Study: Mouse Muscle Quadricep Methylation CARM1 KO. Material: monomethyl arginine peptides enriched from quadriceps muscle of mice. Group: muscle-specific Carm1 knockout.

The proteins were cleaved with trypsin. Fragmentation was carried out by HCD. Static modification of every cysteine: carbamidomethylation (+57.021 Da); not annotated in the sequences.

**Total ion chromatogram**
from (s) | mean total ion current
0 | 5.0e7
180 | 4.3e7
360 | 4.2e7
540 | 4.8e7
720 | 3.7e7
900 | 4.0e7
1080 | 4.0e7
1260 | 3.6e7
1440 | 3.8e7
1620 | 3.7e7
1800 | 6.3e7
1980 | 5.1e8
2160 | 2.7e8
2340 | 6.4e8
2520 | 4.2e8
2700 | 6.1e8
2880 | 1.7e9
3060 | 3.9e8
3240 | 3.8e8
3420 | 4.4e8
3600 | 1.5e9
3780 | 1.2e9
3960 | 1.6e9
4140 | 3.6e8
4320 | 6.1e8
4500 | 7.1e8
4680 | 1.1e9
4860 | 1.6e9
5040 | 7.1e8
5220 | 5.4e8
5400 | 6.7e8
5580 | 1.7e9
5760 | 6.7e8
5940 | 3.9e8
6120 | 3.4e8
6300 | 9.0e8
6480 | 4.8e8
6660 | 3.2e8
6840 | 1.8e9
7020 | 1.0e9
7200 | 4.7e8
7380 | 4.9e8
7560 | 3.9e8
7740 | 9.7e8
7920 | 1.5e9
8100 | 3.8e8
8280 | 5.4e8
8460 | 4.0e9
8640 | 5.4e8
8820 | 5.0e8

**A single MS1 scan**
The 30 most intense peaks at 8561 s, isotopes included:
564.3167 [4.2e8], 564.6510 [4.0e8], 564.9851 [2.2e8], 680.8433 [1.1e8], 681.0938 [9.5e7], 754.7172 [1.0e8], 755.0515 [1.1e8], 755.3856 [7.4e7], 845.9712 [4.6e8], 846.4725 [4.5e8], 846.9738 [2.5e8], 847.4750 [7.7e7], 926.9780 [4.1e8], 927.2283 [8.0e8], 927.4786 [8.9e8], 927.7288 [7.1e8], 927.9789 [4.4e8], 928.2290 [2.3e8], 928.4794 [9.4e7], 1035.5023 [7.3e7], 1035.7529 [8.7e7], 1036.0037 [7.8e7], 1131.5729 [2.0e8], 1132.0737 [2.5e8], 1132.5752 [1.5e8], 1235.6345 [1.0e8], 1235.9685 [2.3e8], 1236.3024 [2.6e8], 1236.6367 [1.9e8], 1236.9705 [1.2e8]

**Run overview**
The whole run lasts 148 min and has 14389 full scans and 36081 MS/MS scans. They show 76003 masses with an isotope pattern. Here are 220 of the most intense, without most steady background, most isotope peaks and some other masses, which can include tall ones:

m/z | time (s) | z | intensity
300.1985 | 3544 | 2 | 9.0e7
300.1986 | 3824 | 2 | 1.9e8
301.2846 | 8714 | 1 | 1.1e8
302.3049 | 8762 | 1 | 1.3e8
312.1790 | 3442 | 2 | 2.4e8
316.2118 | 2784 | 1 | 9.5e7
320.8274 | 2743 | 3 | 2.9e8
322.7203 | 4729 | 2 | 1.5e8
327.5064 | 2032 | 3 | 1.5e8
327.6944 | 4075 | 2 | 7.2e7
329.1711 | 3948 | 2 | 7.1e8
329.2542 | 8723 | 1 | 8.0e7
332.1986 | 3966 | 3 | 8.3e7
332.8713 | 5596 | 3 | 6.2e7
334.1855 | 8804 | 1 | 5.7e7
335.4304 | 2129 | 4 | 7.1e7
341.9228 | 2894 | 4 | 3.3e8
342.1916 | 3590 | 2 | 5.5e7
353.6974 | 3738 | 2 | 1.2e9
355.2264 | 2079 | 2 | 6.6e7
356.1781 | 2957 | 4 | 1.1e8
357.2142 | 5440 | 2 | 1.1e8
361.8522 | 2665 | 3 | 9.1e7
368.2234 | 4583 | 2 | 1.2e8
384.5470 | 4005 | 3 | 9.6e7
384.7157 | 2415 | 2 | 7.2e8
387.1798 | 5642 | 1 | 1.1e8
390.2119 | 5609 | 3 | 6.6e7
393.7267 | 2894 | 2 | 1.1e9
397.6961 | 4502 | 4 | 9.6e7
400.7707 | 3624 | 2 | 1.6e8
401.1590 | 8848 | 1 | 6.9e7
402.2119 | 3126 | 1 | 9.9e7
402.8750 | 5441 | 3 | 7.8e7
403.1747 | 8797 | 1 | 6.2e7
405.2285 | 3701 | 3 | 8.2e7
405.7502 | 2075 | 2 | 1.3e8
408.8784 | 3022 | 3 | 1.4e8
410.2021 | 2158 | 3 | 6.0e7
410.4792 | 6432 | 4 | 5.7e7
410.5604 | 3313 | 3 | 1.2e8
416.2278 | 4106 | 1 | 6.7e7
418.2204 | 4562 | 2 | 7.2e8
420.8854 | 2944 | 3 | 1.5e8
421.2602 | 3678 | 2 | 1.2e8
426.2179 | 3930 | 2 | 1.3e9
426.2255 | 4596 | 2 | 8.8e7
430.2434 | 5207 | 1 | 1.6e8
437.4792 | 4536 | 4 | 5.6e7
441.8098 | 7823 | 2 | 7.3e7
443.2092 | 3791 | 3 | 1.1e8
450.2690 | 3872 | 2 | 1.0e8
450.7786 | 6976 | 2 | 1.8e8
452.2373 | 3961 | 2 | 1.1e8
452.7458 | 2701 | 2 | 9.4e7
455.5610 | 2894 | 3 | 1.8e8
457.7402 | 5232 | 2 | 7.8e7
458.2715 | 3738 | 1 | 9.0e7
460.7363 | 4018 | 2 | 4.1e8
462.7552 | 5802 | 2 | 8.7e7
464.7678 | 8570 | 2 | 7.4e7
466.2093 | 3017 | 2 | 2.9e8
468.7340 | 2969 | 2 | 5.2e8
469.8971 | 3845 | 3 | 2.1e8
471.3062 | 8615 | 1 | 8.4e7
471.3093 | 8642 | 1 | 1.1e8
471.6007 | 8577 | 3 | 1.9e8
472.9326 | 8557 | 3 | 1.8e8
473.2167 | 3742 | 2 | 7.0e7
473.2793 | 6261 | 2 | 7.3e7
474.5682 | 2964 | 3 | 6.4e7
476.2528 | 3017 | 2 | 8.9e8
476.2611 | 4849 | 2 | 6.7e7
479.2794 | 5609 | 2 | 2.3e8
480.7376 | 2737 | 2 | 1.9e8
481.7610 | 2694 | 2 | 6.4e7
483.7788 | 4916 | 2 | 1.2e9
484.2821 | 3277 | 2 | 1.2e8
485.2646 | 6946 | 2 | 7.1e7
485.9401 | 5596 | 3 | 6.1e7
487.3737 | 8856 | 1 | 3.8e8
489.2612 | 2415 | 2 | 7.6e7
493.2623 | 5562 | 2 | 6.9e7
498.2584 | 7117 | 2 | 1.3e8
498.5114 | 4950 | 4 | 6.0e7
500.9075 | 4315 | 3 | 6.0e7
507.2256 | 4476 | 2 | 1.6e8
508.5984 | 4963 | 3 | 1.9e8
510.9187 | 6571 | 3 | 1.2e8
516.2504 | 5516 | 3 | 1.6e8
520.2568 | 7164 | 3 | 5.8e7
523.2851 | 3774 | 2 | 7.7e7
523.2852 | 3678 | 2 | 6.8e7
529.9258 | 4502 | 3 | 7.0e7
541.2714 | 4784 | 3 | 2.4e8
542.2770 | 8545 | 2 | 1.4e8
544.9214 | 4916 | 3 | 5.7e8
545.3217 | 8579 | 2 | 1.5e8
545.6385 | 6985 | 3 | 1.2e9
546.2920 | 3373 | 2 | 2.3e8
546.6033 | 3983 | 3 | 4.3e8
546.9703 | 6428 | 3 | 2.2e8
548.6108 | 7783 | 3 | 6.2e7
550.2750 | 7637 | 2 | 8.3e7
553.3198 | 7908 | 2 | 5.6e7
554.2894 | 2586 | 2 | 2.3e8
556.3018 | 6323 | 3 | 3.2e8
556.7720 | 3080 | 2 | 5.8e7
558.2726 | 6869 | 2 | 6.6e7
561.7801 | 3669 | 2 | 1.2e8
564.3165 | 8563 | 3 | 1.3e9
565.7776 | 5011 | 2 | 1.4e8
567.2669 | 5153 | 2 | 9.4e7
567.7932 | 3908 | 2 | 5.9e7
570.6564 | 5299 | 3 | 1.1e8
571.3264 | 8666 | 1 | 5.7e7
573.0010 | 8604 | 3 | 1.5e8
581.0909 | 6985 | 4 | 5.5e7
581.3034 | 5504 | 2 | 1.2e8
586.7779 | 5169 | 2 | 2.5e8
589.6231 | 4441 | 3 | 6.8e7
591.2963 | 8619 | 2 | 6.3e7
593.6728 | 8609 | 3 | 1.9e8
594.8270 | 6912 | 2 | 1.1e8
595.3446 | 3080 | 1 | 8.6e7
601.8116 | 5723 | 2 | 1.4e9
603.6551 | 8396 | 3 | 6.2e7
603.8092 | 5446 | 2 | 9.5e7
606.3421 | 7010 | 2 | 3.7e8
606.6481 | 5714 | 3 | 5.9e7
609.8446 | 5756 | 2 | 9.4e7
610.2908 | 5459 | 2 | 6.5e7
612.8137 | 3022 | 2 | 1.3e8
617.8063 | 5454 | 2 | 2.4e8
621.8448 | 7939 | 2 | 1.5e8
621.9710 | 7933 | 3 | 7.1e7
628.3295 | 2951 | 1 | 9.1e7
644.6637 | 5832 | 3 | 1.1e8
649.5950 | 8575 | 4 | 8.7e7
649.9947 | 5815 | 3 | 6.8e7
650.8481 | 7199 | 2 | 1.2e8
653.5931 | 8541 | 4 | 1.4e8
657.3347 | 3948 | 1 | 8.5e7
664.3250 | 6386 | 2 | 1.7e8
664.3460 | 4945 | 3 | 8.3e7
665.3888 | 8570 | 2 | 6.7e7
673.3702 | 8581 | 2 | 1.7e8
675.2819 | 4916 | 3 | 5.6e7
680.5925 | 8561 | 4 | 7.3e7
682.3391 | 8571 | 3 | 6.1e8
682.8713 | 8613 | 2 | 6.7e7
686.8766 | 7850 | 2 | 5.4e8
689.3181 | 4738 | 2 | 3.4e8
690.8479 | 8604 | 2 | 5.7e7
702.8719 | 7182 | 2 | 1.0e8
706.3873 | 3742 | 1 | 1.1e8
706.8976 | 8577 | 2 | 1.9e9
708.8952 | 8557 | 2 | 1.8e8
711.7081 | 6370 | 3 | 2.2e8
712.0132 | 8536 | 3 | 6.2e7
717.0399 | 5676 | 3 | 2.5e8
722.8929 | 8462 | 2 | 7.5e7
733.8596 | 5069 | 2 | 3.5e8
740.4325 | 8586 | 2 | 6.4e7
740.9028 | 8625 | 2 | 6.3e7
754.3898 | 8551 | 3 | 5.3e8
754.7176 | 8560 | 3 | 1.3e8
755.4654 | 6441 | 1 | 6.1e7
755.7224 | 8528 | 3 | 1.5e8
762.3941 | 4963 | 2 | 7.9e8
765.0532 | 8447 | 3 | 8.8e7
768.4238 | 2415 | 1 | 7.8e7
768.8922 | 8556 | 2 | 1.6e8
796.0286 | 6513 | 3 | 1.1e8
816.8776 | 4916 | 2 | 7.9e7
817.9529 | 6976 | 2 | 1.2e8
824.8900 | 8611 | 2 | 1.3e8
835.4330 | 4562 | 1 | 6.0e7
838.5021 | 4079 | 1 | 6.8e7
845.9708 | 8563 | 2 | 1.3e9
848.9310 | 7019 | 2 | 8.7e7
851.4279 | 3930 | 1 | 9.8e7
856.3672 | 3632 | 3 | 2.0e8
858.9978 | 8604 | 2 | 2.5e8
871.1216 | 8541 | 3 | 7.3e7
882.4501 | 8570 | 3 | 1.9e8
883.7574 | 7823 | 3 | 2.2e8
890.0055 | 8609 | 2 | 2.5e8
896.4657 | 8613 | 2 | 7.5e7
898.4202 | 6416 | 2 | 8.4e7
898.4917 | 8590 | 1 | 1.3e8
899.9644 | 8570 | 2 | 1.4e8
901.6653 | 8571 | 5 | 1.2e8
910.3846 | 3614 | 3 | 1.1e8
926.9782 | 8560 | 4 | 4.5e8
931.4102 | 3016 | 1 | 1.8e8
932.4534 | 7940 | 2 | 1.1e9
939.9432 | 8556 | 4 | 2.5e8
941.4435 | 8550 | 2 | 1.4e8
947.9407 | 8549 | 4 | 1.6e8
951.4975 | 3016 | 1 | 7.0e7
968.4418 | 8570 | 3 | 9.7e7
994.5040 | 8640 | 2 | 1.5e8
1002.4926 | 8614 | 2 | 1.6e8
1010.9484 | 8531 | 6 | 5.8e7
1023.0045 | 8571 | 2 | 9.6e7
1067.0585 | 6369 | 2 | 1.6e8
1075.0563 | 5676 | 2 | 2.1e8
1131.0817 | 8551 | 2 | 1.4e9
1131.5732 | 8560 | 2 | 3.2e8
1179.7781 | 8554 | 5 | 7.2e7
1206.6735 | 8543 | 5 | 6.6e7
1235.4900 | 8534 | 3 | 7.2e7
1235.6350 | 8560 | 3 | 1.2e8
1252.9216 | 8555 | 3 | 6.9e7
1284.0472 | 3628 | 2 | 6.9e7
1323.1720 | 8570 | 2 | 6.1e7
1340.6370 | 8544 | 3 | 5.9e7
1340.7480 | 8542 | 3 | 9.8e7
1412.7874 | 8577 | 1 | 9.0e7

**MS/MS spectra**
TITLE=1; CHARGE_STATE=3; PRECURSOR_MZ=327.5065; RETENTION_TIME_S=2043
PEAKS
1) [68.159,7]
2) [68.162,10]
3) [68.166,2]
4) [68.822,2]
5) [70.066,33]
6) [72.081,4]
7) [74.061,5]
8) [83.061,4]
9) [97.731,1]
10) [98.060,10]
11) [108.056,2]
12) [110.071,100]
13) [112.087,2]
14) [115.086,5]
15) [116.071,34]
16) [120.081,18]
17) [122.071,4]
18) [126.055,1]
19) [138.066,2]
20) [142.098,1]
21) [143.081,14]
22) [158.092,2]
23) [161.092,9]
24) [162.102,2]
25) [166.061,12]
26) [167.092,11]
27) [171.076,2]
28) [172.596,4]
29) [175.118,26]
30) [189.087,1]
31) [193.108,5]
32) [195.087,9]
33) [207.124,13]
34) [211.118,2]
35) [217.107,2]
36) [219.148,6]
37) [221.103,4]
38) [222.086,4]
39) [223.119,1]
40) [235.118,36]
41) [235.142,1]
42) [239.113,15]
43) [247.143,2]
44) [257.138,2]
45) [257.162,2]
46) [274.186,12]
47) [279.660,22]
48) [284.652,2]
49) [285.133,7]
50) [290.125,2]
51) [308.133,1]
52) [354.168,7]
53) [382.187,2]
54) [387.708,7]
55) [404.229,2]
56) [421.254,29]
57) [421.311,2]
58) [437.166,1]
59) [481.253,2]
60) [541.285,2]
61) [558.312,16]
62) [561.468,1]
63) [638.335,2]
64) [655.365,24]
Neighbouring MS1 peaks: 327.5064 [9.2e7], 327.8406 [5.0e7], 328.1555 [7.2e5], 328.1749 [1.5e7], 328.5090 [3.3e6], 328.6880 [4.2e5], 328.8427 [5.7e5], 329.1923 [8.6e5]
Call: STHPHFVR
Certainty: confident
Ions assigned:
110.071 → immonium H
235.118 → internal-HP
70.066 → immonium P
421.254 → y3
175.118 → y1
655.365 → y5
279.660 → y4^2
120.081 → immonium F
558.312 → y4
239.113 → internal-TH
207.124 → internal-HP-28
274.186 → y2
161.092 → a2
354.168 → b6^2
285.133 → internal-HF
219.148 → internal-FV-28
74.061 → immonium T
221.103 → internal-TH-18
72.081 → immonium V
112.087 → immonium R-17
158.092 → y1-17
404.229 → y3-17
638.335 → y5-17
257.162 → y2-17
541.285 → y4-17
257.138 → internal-HF-28
171.076 → b2-18
382.187 → internal-PHF
247.143 → internal-FV
211.118 → internal-TH-28
481.253 → internal-PHFV
189.087 → b2
308.133 → b3-18

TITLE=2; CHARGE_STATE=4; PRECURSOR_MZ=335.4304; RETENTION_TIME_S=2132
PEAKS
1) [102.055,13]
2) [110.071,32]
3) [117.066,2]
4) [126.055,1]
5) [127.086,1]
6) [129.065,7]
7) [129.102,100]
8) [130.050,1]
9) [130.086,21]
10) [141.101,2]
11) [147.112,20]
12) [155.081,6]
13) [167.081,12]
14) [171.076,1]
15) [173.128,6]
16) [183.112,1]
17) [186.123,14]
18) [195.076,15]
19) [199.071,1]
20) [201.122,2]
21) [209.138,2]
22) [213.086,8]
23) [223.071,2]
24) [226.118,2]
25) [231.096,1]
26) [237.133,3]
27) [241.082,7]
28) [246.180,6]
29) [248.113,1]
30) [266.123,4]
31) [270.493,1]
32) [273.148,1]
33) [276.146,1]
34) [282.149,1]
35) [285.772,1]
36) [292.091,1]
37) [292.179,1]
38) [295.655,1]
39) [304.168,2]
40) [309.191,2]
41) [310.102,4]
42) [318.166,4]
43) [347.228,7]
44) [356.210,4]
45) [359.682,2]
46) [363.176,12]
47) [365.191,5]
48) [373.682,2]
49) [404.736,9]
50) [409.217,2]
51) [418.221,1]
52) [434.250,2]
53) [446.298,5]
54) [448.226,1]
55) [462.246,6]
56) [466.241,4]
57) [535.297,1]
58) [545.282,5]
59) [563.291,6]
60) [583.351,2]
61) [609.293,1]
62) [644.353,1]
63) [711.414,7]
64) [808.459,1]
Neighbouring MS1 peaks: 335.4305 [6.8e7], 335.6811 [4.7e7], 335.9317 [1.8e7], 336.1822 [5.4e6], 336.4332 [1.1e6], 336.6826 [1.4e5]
Call: EESGKPGAHVTVK
Certainty: confident
Ions assigned:
129.102 → y1-18
110.071 → immonium H
130.086 → y1-17
147.112 → y1
102.055 → a1
363.176 → internal-PGAH
404.736 → y8^2
347.228 → y3
241.082 → b2-18
711.414 → y7
246.180 → y2
462.246 → internal-PGAHV
563.291 → internal-PGAHVT
365.191 → internal-GAHV
446.298 → y4
266.123 → b5^2
356.210 → y7^2
226.118 → internal-PGA
583.351 → y5
409.217 → internal-AHVT
231.096 → a2
808.459 → y8
292.179 → y5^2

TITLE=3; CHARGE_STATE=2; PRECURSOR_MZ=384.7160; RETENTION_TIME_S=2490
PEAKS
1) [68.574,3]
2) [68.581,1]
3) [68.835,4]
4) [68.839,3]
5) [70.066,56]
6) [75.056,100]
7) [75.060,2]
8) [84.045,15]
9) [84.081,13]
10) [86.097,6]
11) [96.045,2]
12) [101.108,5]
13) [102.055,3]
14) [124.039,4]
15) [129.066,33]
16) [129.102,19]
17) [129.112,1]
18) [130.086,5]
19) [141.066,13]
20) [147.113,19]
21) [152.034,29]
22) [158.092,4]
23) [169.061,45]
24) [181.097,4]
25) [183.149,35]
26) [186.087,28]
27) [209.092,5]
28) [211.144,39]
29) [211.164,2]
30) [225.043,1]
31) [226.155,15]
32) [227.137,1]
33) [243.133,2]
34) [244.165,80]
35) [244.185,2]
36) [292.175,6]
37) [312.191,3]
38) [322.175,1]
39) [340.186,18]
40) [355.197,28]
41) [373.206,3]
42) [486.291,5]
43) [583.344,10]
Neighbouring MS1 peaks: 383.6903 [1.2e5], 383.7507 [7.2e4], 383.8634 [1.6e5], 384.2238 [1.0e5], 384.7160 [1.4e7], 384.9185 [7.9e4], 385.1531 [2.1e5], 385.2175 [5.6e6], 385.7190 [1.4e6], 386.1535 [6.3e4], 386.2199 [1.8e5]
Call: GQPLEPK
Certainty: confident
Ions assigned:
244.165 → y2
70.066 → immonium P
169.061 → b2-17
211.144 → internal-PL
183.149 → internal-PL-28
355.197 → y3-18
186.087 → b2
129.102 → y1-18
147.113 → y1
340.186 → internal-PLE
226.155 → y2-18
84.045 → immonium E-18
84.081 → immonium K-17
583.344 → y5
292.175 → y5^2
86.097 → immonium L/I
101.108 → immonium K
130.086 → y1-17
486.291 → y4
158.092 → a2
373.206 → y3
102.055 → immonium E
243.133 → internal-LE
322.175 → internal-PLE-18
227.137 → y2-17

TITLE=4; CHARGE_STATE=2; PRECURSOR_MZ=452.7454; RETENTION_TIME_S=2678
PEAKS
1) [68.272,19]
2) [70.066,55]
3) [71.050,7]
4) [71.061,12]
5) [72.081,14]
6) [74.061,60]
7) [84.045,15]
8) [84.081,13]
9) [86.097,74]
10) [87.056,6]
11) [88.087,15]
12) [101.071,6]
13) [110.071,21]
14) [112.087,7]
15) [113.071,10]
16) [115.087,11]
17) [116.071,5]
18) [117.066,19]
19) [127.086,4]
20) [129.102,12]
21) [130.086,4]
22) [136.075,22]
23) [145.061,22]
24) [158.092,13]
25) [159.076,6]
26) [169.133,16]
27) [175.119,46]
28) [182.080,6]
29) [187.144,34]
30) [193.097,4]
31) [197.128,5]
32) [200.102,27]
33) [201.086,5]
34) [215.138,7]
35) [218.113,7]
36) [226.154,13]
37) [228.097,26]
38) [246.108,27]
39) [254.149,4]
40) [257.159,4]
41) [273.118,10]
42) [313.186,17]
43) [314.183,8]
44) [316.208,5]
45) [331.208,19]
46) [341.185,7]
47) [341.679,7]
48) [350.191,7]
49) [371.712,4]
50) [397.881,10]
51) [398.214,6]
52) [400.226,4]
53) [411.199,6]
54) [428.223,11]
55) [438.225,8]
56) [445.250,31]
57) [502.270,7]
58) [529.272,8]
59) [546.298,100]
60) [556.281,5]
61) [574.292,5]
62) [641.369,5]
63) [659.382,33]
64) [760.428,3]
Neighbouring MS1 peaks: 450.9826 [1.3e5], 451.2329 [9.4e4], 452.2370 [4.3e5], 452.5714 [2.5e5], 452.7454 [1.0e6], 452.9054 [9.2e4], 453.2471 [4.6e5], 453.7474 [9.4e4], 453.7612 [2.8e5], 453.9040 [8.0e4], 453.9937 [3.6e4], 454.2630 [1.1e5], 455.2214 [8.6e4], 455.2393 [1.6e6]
Call: SGTLTNGVR
Certainty: confident
Ions assigned:
546.298 → y5
86.097 → immonium L/I
74.061 → immonium T
175.119 → y1
187.144 → internal-TL-28
659.382 → y6
445.250 → y4
246.108 → b3
228.097 → b3-18
145.061 → b2
331.208 → y3
117.066 → a2
72.081 → immonium V
158.092 → y1-17
428.223 → y4-17
273.118 → internal-TNG
314.183 → y3-17
529.272 → y5-17
215.138 → internal-TL
218.113 → a3
112.087 → immonium R-17
87.056 → immonium N
159.076 → internal-GT
641.369 → y6-18
197.128 → internal-TL-18
400.226 → y8-18^2
257.159 → y2-17
371.712 → y7-18^2
760.428 → y7

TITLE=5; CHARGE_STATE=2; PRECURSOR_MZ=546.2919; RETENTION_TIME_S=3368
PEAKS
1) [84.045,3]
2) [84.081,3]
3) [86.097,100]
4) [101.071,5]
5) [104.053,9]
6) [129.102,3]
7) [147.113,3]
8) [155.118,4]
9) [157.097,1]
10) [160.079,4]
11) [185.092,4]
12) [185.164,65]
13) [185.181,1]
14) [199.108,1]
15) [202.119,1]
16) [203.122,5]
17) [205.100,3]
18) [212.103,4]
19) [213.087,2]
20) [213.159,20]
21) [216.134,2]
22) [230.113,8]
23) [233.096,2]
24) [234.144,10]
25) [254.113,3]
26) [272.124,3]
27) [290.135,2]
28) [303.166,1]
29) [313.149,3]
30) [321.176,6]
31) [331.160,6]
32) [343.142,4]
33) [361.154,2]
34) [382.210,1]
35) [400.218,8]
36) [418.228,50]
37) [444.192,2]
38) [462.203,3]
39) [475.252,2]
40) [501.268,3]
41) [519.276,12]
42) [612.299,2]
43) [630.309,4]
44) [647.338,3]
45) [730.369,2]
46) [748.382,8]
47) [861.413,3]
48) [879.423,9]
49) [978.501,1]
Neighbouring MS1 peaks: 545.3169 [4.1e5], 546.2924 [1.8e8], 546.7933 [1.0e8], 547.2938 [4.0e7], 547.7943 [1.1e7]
Call: IVMTQTPSSK
Certainty: confident
Ions assigned:
86.097 → immonium L/I
185.164 → a2
418.228 → y4
213.159 → b2
519.276 → y5
234.144 → y2
104.053 → immonium M
879.423 → y8
748.382 → y7
230.113 → internal-TQ
400.218 → y4-18
321.176 → y3
331.160 → internal-TQT
101.071 → immonium Q
630.309 → y6-17
212.103 → internal-TQ-18
185.092 → internal-PS
343.142 → internal-MTQ-18
254.113 → internal-PSS-18
501.268 → y5-18
647.338 → y6
147.113 → y1
84.081 → immonium K-17
129.102 → y1-18
462.203 → internal-MTQT
861.413 → y8-18
205.100 → internal-MT-28
272.124 → internal-PSS
313.149 → internal-TQT-18
84.045 → immonium Q-17
216.134 → y2-18
361.154 → internal-MTQ
233.096 → internal-MT
730.369 → y7-18
199.108 → internal-TP
157.097 → internal-PS-28
303.166 → y3-18
202.119 → internal-TQ-28

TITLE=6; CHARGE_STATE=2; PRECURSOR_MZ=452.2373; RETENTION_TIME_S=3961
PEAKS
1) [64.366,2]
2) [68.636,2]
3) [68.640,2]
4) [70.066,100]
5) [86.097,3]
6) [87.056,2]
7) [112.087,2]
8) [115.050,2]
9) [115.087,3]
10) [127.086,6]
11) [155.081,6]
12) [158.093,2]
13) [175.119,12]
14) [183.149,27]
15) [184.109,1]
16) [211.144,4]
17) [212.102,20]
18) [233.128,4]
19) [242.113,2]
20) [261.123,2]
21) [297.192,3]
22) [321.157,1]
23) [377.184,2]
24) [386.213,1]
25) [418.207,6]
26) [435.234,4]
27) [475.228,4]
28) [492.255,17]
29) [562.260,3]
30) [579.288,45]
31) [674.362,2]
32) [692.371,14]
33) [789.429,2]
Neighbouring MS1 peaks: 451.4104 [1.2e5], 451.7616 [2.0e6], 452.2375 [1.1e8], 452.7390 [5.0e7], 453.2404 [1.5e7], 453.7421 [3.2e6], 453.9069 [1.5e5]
Call: GGPLSGPYR
Certainty: confident
Ions assigned:
70.066 → immonium P
579.288 → y5
183.149 → internal-PL-28
212.102 → b3
492.255 → y4
692.371 → y6
175.119 → y1
418.207 → y3-17
155.081 → internal-GP
127.086 → internal-GP-28
435.234 → y3
211.144 → internal-PL
475.228 → y4-17
233.128 → internal-PY-28
86.097 → immonium L/I
562.260 → y5-17
115.050 → b2
87.056 → a2
242.113 → internal-SGP
674.362 → y6-18
158.093 → y1-17
261.123 → internal-PY
112.087 → immonium R-17
789.429 → y7
386.213 → y7-18^2
184.109 → a3
321.157 → y2-17

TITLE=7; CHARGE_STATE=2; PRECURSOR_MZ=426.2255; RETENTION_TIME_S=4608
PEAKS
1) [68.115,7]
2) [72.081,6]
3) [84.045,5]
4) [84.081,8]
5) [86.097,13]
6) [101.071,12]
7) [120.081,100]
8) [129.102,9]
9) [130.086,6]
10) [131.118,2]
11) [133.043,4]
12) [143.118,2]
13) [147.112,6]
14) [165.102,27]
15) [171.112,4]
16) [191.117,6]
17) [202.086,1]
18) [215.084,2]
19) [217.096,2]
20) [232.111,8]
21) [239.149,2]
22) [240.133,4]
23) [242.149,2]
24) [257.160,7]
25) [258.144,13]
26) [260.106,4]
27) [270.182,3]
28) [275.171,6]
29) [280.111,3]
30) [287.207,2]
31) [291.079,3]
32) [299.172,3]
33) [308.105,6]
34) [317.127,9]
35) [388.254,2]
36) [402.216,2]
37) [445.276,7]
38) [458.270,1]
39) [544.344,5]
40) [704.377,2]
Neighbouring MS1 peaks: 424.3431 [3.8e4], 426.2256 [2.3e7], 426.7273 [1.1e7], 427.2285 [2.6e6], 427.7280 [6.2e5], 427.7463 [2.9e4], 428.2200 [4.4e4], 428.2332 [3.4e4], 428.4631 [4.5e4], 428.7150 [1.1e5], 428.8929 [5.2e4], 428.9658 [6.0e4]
Call: FCVGLQK
Certainty: confident
Ions assigned:
120.081 → immonium F
86.097 → immonium L/I
258.144 → y2-17
101.071 → immonium Q
129.102 → y1-18
317.127 → internal-CVG
84.081 → immonium K-17
232.111 → internal-CV-28
257.160 → y2-18
445.276 → y4
275.171 → y2
308.105 → b2
147.112 → y1
72.081 → immonium V
130.086 → y1-17
544.344 → y5
84.045 → immonium Q-17
171.112 → internal-GL
260.106 → internal-CV
133.043 → immonium C(cam)
270.182 → internal-VGL
280.111 → a2
299.172 → internal-GLQ
143.118 → internal-GL-28
242.149 → internal-LQ
704.377 → y6
388.254 → y3

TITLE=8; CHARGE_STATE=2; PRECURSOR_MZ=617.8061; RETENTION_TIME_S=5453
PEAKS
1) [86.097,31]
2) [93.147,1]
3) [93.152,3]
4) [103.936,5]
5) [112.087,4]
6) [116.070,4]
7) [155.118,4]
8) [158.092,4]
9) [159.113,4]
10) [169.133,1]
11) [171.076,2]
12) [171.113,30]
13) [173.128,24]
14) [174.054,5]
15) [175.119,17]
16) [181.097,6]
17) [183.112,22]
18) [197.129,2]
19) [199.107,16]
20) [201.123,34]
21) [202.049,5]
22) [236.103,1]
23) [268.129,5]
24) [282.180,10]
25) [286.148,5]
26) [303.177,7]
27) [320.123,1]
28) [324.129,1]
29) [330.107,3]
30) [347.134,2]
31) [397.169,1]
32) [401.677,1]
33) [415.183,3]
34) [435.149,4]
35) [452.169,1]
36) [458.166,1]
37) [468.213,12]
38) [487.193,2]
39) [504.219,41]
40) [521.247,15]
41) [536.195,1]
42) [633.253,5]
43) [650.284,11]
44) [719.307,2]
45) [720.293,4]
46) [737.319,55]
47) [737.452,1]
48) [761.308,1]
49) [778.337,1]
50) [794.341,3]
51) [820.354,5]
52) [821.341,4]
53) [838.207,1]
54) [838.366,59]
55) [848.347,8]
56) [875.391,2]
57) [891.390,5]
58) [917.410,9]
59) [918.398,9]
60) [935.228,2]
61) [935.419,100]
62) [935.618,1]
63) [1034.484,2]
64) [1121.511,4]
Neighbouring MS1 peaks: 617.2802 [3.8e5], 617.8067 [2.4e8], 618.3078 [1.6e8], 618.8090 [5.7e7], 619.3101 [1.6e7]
Call: LSVPTSEW(diox)QR
Certainty: fairly confident
Ions assigned:
935.419 → y7
838.366 → y6
737.319 → y5
504.219 → y3-17
201.123 → b2
86.097 → immonium L/I
171.113 → internal-PT-28
173.128 → a2
183.112 → b2-18
175.119 → y1
199.107 → internal-PT
521.247 → y3
468.213 → y7^2
650.284 → y4
282.180 → b3-18
918.398 → y7-17
917.410 → y7-18
303.177 → y2
181.097 → internal-PT-18
820.354 → y6-18
633.253 → internal-PTSEW(diox)
286.148 → y2-17
112.087 → immonium R-17
158.092 → y1-17
821.341 → y6-17
1121.511 → y9
435.149 → internal-SEW(diox)
720.293 → y5-17
415.183 → internal-PTSE
347.134 → internal-W(diox)Q
1034.484 → y8
719.307 → y5-18
197.129 → internal-VP
169.133 → internal-VP-28
536.195 → internal-TSEW(diox)
761.308 → internal-PTSEW(diox)Q

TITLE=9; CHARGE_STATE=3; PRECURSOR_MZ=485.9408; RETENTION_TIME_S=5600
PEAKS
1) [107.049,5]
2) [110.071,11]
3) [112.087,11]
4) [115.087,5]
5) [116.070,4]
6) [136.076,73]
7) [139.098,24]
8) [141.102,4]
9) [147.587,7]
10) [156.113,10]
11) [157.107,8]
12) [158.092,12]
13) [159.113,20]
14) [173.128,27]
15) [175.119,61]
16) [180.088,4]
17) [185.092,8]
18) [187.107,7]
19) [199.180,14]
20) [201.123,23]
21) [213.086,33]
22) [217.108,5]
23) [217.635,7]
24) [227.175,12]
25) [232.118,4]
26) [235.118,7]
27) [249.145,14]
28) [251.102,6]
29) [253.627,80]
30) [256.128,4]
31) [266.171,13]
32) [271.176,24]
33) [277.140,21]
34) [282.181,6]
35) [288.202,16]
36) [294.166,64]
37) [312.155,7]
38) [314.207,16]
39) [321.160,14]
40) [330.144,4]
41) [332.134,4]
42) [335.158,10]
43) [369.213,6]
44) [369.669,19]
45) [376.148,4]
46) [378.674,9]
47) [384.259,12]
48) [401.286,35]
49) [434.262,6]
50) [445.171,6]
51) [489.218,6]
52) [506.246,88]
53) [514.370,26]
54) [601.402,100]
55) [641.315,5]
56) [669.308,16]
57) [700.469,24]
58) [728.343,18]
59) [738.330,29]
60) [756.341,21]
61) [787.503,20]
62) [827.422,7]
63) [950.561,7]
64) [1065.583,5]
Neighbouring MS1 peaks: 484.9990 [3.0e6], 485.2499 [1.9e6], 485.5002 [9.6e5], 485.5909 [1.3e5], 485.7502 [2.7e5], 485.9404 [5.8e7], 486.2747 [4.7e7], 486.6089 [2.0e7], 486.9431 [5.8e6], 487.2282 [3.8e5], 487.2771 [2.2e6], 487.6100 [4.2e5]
Call: RHPDYSVSLLLR
Certainty: confident
Ions assigned:
601.402 → y5
506.246 → b4
253.627 → b4^2
136.076 → immonium Y
294.166 → b2
175.119 → y1
401.286 → y3
213.086 → internal-PD
738.330 → b6-18
173.128 → internal-SL-28
514.370 → y4
700.469 → y6
271.176 → y2-17
201.123 → internal-SL
756.341 → b6
277.140 → b2-17
787.503 → y7
369.669 → b6-18^2
728.343 → a6
288.202 → y2
314.207 → internal-SLL
669.308 → b5
199.180 → internal-LL-28
266.171 → a2
227.175 → internal-LL
384.259 → y3-17
158.092 → y1-17
112.087 → immonium R-17
110.071 → immonium H
335.158 → b5^2
378.674 → b6^2
185.092 → internal-PD-28
157.107 → y1-18
950.561 → y8
187.107 → b3-18^2
147.587 → b2^2
235.118 → internal-HP
251.102 → internal-YS
489.218 → b4-17
1065.583 → y9
641.315 → a5
376.148 → internal-PDY

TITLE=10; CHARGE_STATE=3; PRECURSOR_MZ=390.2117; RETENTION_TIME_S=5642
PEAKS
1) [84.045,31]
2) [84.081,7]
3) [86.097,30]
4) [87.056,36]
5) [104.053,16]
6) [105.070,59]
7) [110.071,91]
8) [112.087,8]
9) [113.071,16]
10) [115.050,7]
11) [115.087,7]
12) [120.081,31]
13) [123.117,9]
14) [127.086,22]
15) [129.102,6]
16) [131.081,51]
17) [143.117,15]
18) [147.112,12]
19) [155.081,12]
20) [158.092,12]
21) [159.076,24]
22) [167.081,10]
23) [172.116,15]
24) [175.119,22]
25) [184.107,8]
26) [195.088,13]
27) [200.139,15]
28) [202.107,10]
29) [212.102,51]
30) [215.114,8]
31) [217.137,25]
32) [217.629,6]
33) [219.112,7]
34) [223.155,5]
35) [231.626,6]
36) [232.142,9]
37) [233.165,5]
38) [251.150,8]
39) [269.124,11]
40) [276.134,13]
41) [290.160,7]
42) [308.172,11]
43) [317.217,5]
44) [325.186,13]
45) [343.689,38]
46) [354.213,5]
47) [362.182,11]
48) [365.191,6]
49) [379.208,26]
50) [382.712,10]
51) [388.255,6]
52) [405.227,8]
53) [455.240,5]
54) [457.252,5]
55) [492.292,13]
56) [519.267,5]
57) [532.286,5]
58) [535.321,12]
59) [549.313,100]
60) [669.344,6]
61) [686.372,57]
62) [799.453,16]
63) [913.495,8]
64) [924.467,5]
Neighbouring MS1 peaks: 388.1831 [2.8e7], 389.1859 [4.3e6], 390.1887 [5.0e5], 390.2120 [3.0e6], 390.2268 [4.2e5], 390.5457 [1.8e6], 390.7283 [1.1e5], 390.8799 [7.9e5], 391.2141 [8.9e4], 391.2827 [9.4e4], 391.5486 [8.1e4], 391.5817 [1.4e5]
Call: TGPNLHGLFGR
Certainty: confident
Ions assigned:
549.313 → y5
110.071 → immonium H
686.372 → y6
212.102 → internal-PN
131.081 → a2
343.689 → y6^2
87.056 → immonium N
120.081 → immonium F
86.097 → immonium L/I
379.208 → y3
159.076 → b2
127.086 → internal-GP-28
175.119 → y1
799.453 → y7
492.292 → y4
195.088 → internal-HG
325.186 → internal-PNL
158.092 → y1-17
155.081 → internal-GP
308.172 → internal-LHG
269.124 → internal-GPN
362.182 → y3-17
232.142 → y2
184.107 → internal-PN-28
215.114 → y2-17
251.150 → internal-LH
112.087 → immonium R-17
913.495 → y8
669.344 → y6-17
365.191 → internal-NLH
457.252 → y8^2
519.267 → internal-PNLHG
223.155 → internal-LH-28
455.240 → internal-HGLF
532.286 → y5-17

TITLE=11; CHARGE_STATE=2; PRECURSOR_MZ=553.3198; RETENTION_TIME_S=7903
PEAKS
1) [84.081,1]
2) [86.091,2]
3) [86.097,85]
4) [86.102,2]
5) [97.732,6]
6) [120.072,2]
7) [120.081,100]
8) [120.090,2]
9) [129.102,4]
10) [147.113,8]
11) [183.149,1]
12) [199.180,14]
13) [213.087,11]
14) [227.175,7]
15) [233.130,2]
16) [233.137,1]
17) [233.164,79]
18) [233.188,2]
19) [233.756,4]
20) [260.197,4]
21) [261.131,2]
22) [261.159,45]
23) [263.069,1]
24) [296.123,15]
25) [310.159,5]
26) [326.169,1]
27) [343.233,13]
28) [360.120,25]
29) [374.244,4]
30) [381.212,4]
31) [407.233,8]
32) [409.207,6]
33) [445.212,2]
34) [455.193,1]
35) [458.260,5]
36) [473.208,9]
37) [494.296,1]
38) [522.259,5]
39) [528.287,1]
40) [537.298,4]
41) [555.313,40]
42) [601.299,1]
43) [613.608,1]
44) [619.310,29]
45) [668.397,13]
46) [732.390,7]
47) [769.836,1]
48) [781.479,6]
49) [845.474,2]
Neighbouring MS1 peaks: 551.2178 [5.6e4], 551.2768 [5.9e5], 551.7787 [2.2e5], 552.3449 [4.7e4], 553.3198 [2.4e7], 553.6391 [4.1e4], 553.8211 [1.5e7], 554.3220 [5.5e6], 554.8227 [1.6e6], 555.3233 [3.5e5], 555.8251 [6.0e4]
Call: FLILPDM(ox)LK
Certainty: confident
Ions assigned:
120.081 → immonium F
86.097 → immonium L/I
233.164 → a2
261.159 → b2
555.313 → y5-64
619.310 → y5
360.120 → internal-PDM(ox)
199.180 → internal-LI-28
668.397 → y6-64
343.233 → y3-64
213.087 → internal-PD
473.208 → internal-LPDM(ox)
407.233 → y3
147.113 → y1
732.390 → y6
227.175 → internal-LI
781.479 → y7-64
458.260 → y4-64
310.159 → y5^2
522.259 → y4
129.102 → y1-18
374.244 → b3
260.197 → y2
845.474 → y7
263.069 → internal-DM(ox)
84.081 → immonium K-17
601.299 → y5-18
326.169 → internal-LPD

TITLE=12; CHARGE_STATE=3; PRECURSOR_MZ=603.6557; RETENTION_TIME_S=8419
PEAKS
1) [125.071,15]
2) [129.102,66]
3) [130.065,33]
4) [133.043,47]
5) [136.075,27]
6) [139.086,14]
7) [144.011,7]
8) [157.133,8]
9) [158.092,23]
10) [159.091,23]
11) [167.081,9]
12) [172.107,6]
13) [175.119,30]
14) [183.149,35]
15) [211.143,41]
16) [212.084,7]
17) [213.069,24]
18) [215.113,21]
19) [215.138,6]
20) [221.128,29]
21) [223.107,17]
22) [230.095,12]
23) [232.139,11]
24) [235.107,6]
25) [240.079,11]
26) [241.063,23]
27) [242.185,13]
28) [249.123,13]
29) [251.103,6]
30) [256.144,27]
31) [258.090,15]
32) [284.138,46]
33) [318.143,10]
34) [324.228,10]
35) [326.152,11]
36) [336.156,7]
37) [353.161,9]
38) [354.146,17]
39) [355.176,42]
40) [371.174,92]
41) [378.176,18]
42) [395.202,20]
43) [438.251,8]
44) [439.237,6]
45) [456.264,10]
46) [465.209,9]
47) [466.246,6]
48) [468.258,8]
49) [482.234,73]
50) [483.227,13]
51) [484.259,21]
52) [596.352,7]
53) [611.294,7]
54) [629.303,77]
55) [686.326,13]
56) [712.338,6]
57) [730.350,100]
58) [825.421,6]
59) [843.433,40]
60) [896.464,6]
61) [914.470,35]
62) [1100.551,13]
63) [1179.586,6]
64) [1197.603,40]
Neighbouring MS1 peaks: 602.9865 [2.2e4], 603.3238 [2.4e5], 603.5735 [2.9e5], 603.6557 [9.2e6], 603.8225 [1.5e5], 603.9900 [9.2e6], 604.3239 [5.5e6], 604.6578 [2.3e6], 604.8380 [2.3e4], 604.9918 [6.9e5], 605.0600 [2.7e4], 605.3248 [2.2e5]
Call: CPLLKPWALTFSYGR
Certainty: confident
Ions assigned:
730.350 → y6
371.174 → b3
629.303 → y5
482.234 → y4
133.043 → a1
284.138 → internal-PW
355.176 → internal-PWA
211.143 → internal-PL
1197.603 → y10
843.433 → y7
183.149 → internal-PL-28
914.470 → y8
175.119 → y1
221.128 → internal-TF-28
256.144 → internal-PW-28
136.075 → immonium Y
158.092 → y1-17
159.091 → immonium W
484.259 → b4
215.113 → y2-17
395.202 → y3
378.176 → y3-17
223.107 → internal-SY-28
258.090 → b2
249.123 → internal-TF
242.185 → internal-LK
1100.551 → y9
230.095 → a2
240.079 → b2-18
232.139 → y2
324.228 → internal-PLL
456.264 → a4
318.143 → internal-TFS-18
465.209 → y4-17
353.161 → b3-18
468.258 → internal-PWAL
336.156 → internal-TFS
611.294 → y5-18
439.237 → b7-18^2
825.421 → y7-18
251.103 → internal-SY
712.338 → y6-18
896.464 → y8-18
215.138 → internal-LT
466.246 → b4-18
1179.586 → y10-18
235.107 → internal-FS

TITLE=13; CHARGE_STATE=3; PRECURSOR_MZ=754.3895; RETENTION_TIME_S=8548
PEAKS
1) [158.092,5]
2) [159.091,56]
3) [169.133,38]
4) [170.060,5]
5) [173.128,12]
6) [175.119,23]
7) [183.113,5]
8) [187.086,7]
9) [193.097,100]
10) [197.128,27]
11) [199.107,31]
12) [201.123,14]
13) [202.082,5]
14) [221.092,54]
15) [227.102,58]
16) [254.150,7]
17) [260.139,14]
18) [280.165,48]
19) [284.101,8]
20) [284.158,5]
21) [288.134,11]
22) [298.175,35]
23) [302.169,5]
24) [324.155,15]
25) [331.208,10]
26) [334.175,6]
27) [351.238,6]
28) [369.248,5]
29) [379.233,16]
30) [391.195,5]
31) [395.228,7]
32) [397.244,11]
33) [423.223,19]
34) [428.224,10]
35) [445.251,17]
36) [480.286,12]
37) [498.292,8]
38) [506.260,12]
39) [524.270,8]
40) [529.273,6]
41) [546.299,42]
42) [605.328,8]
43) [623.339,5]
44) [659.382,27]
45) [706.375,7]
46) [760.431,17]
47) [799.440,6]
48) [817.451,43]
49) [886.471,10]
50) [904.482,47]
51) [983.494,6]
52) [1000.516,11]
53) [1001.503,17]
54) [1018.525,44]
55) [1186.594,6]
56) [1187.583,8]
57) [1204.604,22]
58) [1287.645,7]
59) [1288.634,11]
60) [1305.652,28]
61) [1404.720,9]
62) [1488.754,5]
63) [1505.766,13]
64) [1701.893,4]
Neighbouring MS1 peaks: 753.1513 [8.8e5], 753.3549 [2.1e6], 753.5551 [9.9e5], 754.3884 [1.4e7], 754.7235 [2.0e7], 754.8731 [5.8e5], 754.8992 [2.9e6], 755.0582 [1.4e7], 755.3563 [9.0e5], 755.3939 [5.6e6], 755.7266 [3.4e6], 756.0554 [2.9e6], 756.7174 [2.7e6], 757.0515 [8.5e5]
Relative to scan 4, the neutral mass is about 1356.67 Da heavier. Shared peaks include scan 4's y1, y3, y4, y5, y6 and y7.
Call: GYLPEPVTVTWNSGTLTNGVR
Certainty: confident
Ions assigned:
193.097 → a2
227.102 → internal-PE
159.091 → immonium W
221.092 → b2
280.165 → internal-PVT-18
904.482 → y9
1018.525 → y10
817.451 → y8
546.299 → y5
169.133 → internal-PV-28
298.175 → internal-PVT
199.107 → internal-PE-28
1305.652 → y12
659.382 → y6
197.128 → internal-PV
175.119 → y1
1204.604 → y11
423.223 → internal-PEPV
445.251 → y4
760.431 → y7
1001.503 → y10-17
324.155 → internal-PEP
201.123 → internal-VT
260.139 → internal-TW-28
1505.766 → y14
173.128 → internal-VT-28
1000.516 → y10-18
397.244 → internal-PVTV
288.134 → internal-TW
1288.634 → y12-17
331.208 → y3
428.224 → y4-17
886.471 → y9-18
1404.720 → y13
524.270 → internal-PEPVT
1187.583 → y11-17
498.292 → internal-PVTVT
1287.645 → y12-18
334.175 → b3
799.440 → y8-18
1186.594 → y11-18
529.273 → y5-17
158.092 → y1-17
284.158 → internal-TVT-18
623.339 → internal-PEPVTV
302.169 → internal-TVT
202.082 → internal-NS
183.113 → internal-VT-18
1701.893 → y16

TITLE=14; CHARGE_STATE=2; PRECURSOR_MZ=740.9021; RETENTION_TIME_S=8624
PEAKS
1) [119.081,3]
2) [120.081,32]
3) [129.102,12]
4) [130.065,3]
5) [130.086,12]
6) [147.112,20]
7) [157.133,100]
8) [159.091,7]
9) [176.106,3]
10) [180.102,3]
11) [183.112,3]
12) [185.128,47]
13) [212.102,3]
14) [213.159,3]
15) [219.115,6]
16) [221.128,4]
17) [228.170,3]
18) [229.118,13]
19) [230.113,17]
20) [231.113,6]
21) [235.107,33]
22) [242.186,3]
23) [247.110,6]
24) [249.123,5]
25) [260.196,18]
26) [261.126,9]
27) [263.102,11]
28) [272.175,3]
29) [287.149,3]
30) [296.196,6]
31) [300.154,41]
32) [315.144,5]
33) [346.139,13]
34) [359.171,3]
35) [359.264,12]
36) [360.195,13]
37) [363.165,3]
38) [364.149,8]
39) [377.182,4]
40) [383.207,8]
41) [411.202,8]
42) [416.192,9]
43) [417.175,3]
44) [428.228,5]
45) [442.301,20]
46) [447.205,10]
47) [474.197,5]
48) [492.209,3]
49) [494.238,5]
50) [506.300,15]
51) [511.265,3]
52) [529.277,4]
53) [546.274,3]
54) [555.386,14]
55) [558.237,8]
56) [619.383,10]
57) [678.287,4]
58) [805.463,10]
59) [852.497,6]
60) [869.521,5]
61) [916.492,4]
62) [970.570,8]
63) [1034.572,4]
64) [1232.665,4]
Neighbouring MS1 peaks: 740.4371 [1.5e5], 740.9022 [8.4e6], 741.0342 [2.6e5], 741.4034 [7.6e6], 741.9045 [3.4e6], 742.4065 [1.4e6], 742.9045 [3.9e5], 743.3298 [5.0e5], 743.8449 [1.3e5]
Call: ALDFTQWLM(ox)VLK
Certainty: fairly confident
Ions assigned:
157.133 → a2
185.128 → b2
300.154 → b3
235.107 → internal-DF-28
120.081 → immonium F
442.301 → y4-64
147.112 → y1
260.196 → y2
230.113 → internal-TQ
506.300 → y4
555.386 → y5-64
346.139 → internal-DFT-18
360.195 → internal-LM(ox)V
229.118 → internal-LD
129.102 → y1-18
130.086 → y1-17
359.264 → y3
263.102 → internal-DF
619.383 → y5
805.463 → y6
447.205 → internal-WLM(ox)
416.192 → internal-TQW
261.126 → internal-LM(ox)
970.570 → y8-64
364.149 → internal-DFT
159.091 → immonium W
219.115 → internal-M(ox)V-28
231.113 → internal-FT-18
247.110 → internal-M(ox)V
315.144 → internal-QW
249.123 → internal-FT
428.228 → internal-QWL
869.521 → y7-64
529.277 → internal-TQWL
916.492 → y7-17
1232.665 → y10-64
221.128 → internal-FT-28
1034.572 → y8
377.182 → internal-FTQ
287.149 → internal-QW-28
546.274 → internal-WLM(ox)V
212.102 → internal-TQ-18
213.159 → internal-VL
492.209 → internal-DFTQ
359.171 → internal-FTQ-18
242.186 → y2-18

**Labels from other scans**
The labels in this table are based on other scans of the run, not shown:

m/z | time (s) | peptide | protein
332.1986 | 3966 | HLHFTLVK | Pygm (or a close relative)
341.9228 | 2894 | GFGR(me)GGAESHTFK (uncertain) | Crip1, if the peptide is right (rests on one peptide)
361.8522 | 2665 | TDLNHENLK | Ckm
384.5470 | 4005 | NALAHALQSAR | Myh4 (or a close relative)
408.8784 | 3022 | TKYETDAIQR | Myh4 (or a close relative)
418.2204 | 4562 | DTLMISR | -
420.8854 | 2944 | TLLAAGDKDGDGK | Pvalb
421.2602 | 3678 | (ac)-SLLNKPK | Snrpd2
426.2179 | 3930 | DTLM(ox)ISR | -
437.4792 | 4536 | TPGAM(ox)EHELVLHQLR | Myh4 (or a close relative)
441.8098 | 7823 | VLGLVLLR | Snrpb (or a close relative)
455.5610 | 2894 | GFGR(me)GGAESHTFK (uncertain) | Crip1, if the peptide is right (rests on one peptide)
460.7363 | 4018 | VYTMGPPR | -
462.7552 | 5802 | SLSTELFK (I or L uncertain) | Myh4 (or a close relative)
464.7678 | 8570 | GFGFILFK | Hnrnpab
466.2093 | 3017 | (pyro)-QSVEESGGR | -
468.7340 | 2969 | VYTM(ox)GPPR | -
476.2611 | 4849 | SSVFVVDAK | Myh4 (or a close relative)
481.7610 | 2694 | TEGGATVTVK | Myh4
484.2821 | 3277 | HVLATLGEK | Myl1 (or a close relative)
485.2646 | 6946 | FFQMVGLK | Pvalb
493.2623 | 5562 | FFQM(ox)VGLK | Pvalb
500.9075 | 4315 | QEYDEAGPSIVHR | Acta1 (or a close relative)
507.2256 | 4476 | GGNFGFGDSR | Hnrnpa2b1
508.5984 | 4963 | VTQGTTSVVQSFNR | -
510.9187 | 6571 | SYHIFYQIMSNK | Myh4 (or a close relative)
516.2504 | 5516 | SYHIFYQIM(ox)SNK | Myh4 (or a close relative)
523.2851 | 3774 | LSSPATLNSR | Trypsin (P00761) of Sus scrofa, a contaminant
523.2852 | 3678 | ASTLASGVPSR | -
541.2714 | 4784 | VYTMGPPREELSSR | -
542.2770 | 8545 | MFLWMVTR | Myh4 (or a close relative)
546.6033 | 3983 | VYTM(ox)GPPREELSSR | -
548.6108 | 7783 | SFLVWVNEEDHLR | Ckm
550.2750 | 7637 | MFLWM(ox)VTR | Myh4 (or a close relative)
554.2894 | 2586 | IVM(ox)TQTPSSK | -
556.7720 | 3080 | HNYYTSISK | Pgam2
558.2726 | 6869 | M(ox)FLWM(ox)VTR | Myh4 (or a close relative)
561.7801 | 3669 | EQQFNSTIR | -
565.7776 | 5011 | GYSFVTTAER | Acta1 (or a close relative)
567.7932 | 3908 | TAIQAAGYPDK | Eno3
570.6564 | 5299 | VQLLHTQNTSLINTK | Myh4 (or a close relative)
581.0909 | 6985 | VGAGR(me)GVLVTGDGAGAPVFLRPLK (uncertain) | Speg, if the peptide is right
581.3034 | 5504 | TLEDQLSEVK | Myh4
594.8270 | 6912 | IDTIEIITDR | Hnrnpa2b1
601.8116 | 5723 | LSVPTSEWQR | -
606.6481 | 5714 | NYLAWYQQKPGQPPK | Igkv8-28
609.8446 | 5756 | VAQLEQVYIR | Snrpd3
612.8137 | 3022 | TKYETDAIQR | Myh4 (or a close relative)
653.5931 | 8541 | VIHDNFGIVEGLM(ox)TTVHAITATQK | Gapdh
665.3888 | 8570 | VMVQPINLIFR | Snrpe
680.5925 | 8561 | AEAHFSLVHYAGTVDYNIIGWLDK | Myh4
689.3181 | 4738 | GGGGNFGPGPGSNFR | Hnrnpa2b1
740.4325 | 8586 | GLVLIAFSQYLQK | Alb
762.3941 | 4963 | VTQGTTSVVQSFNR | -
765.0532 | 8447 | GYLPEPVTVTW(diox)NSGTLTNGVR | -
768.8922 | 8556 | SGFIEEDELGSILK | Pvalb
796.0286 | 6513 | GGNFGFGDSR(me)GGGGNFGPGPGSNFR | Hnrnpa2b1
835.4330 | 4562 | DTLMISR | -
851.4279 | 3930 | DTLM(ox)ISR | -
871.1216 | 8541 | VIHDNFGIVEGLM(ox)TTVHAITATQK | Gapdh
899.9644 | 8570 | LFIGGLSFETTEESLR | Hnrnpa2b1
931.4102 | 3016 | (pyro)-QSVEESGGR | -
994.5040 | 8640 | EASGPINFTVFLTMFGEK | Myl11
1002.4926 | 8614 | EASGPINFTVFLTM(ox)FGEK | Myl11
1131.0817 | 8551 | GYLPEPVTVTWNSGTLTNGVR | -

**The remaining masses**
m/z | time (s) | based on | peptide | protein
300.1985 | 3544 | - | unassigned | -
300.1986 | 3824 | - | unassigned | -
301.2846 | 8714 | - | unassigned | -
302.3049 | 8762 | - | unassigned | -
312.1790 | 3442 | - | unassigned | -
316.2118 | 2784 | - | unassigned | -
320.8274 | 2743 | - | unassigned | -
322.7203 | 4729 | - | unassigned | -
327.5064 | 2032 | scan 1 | STHPHFVR | Myh4 (or a close relative)
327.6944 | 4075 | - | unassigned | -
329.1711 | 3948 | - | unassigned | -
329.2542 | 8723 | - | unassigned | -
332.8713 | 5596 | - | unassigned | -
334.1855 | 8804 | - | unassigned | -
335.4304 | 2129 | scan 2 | EESGKPGAHVTVK | Hnrnpa2b1
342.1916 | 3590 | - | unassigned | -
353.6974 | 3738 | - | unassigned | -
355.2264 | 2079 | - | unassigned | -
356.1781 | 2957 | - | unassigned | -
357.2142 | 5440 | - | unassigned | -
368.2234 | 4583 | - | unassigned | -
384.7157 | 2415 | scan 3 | GQPLEPK | -
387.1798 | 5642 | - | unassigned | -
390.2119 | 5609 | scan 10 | TGPNLHGLFGR | Cycs
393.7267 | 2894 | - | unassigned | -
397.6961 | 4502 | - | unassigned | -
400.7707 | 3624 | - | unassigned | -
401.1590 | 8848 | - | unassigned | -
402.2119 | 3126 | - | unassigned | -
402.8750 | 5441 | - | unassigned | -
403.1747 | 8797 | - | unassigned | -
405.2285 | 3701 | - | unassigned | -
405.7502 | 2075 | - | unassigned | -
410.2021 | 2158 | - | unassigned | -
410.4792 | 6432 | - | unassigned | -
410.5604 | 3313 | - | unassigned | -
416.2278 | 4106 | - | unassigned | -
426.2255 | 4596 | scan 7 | FCVGLQK | Ckm
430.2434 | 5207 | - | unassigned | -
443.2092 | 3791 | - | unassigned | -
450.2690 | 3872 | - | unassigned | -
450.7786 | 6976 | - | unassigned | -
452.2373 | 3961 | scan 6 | GGPLSGPYR | Ca3
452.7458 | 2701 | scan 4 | SGTLTNGVR | -
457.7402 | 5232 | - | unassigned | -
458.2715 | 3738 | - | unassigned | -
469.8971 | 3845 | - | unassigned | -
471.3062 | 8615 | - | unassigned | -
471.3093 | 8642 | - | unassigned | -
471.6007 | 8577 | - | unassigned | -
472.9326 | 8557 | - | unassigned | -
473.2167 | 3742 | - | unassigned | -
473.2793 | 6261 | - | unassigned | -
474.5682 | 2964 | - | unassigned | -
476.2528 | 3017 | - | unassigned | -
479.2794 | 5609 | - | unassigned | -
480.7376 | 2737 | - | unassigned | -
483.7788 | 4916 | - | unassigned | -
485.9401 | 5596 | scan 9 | RHPDYSVSLLLR | Alb
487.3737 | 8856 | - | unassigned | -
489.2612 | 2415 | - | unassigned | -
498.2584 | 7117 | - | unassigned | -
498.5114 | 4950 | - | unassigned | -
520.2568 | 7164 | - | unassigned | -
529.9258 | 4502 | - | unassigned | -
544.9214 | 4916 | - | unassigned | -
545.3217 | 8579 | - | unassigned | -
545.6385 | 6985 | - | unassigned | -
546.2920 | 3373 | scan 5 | IVMTQTPSSK | -
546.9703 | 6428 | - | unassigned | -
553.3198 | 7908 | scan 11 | FLILPDM(ox)LK | Snrpd3
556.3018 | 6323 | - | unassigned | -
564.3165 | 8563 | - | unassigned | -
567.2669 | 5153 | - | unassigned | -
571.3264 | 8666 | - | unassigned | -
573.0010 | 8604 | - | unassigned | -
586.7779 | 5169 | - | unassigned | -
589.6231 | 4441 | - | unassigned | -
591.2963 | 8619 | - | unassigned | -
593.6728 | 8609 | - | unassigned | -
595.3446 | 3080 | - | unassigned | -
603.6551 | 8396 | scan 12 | CPLLKPWALTFSYGR | Aldoa
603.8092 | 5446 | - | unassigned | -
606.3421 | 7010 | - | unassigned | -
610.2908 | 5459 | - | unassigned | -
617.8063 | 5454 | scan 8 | LSVPTSEW(diox)QR | -
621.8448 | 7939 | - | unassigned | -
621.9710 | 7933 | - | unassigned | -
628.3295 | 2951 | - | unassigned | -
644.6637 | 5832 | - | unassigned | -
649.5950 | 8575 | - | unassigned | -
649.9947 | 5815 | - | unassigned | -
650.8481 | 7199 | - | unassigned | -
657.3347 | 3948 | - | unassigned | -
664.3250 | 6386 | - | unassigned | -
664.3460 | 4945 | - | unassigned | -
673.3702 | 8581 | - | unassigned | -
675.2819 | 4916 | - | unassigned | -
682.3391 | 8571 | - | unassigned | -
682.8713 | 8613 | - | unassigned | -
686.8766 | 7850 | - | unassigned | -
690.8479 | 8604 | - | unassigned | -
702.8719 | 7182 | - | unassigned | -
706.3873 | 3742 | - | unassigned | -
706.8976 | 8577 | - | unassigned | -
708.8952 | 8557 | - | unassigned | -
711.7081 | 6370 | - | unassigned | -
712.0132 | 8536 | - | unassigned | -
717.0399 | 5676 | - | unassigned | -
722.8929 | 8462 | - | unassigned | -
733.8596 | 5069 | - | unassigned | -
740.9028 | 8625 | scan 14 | ALDFTQWLM(ox)VLK | Atp2a1
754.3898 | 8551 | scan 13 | GYLPEPVTVTWNSGTLTNGVR | -
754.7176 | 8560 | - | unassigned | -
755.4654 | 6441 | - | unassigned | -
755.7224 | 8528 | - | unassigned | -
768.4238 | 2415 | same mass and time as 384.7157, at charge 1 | GQPLEPK | -
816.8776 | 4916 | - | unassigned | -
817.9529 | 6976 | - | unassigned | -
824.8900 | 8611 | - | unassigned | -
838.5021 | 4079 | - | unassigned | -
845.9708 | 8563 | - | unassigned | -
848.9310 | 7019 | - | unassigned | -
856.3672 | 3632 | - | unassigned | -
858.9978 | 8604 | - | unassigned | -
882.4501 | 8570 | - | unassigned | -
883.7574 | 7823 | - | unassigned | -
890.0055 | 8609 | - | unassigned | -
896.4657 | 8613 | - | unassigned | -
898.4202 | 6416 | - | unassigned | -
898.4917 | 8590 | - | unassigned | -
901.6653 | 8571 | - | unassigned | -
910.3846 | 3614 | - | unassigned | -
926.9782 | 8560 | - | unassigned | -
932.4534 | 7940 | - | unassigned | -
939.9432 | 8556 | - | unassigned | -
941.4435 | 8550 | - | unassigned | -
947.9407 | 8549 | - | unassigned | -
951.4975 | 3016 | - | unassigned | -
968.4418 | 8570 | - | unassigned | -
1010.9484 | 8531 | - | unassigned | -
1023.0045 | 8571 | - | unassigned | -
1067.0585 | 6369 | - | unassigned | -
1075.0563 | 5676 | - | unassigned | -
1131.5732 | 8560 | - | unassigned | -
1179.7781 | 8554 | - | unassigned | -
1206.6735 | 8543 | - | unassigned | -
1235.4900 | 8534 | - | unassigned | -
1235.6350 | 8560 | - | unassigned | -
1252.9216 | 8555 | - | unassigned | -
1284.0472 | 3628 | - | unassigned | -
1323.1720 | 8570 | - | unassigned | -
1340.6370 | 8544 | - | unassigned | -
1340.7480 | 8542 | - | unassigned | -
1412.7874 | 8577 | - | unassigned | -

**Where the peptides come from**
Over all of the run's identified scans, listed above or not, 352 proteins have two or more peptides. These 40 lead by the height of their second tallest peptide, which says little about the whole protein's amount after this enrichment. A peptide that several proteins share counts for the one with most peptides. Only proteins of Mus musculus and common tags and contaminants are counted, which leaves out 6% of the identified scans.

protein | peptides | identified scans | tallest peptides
Heterogeneous nuclear ribonucleoproteins A2/B1 (Hnrnpa2b1, O88569) | 33 | 198 | 3.4e8 1.6e8 1.4e8
Myosin-4 (Myh4, Q5SX39) | 125 | 668 | 1.6e8 1.5e8 1.4e8
Parvalbumin alpha (Pvalb, P32848) | 14 | 83 | 1.6e8 1.5e8 7.1e7
Actin, alpha skeletal muscle (Acta1, P68134) (or a close relative) | 25 | 207 | 3.0e8 1.4e8 1.0e8
Creatine kinase M-type (Ckm, P07310) | 33 | 168 | 9.1e7 8.8e7 6.2e7
Trypsin (P00761, Sus scrofa), a common contaminant | 8 | 28 | 4.2e8 7.7e7 1.4e7
Albumin (Alb, P07724) | 27 | 61 | 6.4e7 6.1e7 2.4e7
Beta-enolase (Eno3, P21550) | 15 | 46 | 6.4e7 5.9e7 3.2e7
Small nuclear ribonucleoprotein Sm D3 (Snrpd3, P62320) | 3 | 14 | 9.4e7 5.6e7 5.0e6
Small nuclear ribonucleoprotein Sm D2 (Snrpd2, P62317) | 7 | 40 | 1.2e8 5.1e7 3.3e7
Small nuclear ribonucleoprotein E (Snrpe, P62305) | 4 | 18 | 6.7e7 5.1e7 5.2e6
Glycogen phosphorylase, muscle form (Pygm, Q9WUB3) | 46 | 199 | 8.3e7 5.0e7 4.3e7
Phosphoglycerate mutase 2 (Pgam2, O70250) | 10 | 35 | 5.8e7 4.5e7 1.8e7
Myosin regulatory light chain 11 (Myl11, P97457) | 18 | 58 | 1.6e8 4.1e7 9.2e6
ADP/ATP translocase 1 (Slc25a4, P48962) | 13 | 28 | 1.8e8 4.1e7 2.9e7
Carbonic anhydrase 3 (Ca3, P16015) | 9 | 31 | 1.1e8 3.8e7 2.1e7
Small nuclear ribonucleoprotein G (Snrpg, P62309) | 7 | 28 | 4.9e7 3.4e7 9.9e6
Sarcoplasmic/endoplasmic reticulum calcium ATPase 1 (Atp2a1, Q8R429) | 28 | 79 | 6.3e7 3.3e7 2.6e7
Hemoglobin subunit alpha (Hba, P01942) | 9 | 57 | 3.2e7 3.1e7 2.0e7
Small nuclear ribonucleoprotein Sm D1 (Snrpd1, P62315) | 5 | 20 | 4.1e7 3.1e7 9.8e6
Small nuclear ribonucleoprotein-associated protein B (Snrpb, P27048) | 8 | 55 | 7.3e7 2.8e7 1.8e7
Myosin light chain 1/3, skeletal muscle isoform (Myl1, P05977) | 12 | 42 | 1.2e8 2.6e7 2.1e7
Heterogeneous nuclear ribonucleoprotein A/B (Hnrnpab, Q99020) | 12 | 35 | 7.4e7 2.6e7 2.4e7
Titin (Ttn, A2ASS6) | 338 | 538 | 7.3e7 2.5e7 2.3e7
Fatty acid-binding protein, heart (Fabp3, P11404) | 4 | 23 | 5.0e7 2.5e7 5.5e6
Alpha-actinin-3 (Actn3, O88990) | 34 | 95 | 3.4e7 2.4e7 1.4e7
Myoglobin (Mb, P04247) | 8 | 34 | 4.4e7 2.3e7 1.4e7
Fructose-bisphosphate aldolase A (Aldoa, P05064) | 18 | 56 | 6.2e7 2.0e7 1.6e7
Heat shock 70 kDa protein 1A (Hspa1a, Q61696) (or a close relative) | 18 | 48 | 2.1e7 2.0e7 1.9e7
Hemoglobin subunit beta-1 (Hbb-b1, P02088) | 9 | 34 | 4.1e7 1.9e7 1.4e7
Ryanodine receptor 1 (Ryr1, E9PZQ0) | 19 | 32 | 4.1e7 1.9e7 4.7e6
RNA-binding motif protein, X chromosome (Rbmx, Q9WV02) | 12 | 23 | 2.3e7 1.9e7 1.7e7
Adenylate kinase isoenzyme 1 (Ak1, Q9R0Y5) | 5 | 19 | 3.9e7 1.9e7 7.9e5
Myosin-1 (Myh1, Q5SX40) | 17 | 39 | 2.3e7 1.7e7 1.4e7
ATP synthase F(1) complex subunit alpha, mitochondrial (Atp5f1a, Q03265) | 14 | 35 | 1.7e7 1.7e7 8.5e6
U1 small nuclear ribonucleoprotein 70 kDa (Snrnp70, Q62376) | 23 | 59 | 1.7e7 1.5e7 1.4e7
Immunoglobulin G-binding protein A (spa, P38507, Staphylococcus aureus), a common contaminant | 17 | 43 | 2.6e7 1.5e7 1.4e7
Triosephosphate isomerase (Tpi1, P17751) | 13 | 35 | 1.6e7 1.5e7 9.8e6
Y-box-binding protein 1 (Ybx1, P62960) | 11 | 31 | 1.5e7 1.5e7 1.3e7
L-lactate dehydrogenase A chain (Ldha, P06151) | 13 | 20 | 3.2e7 1.5e7 9.7e6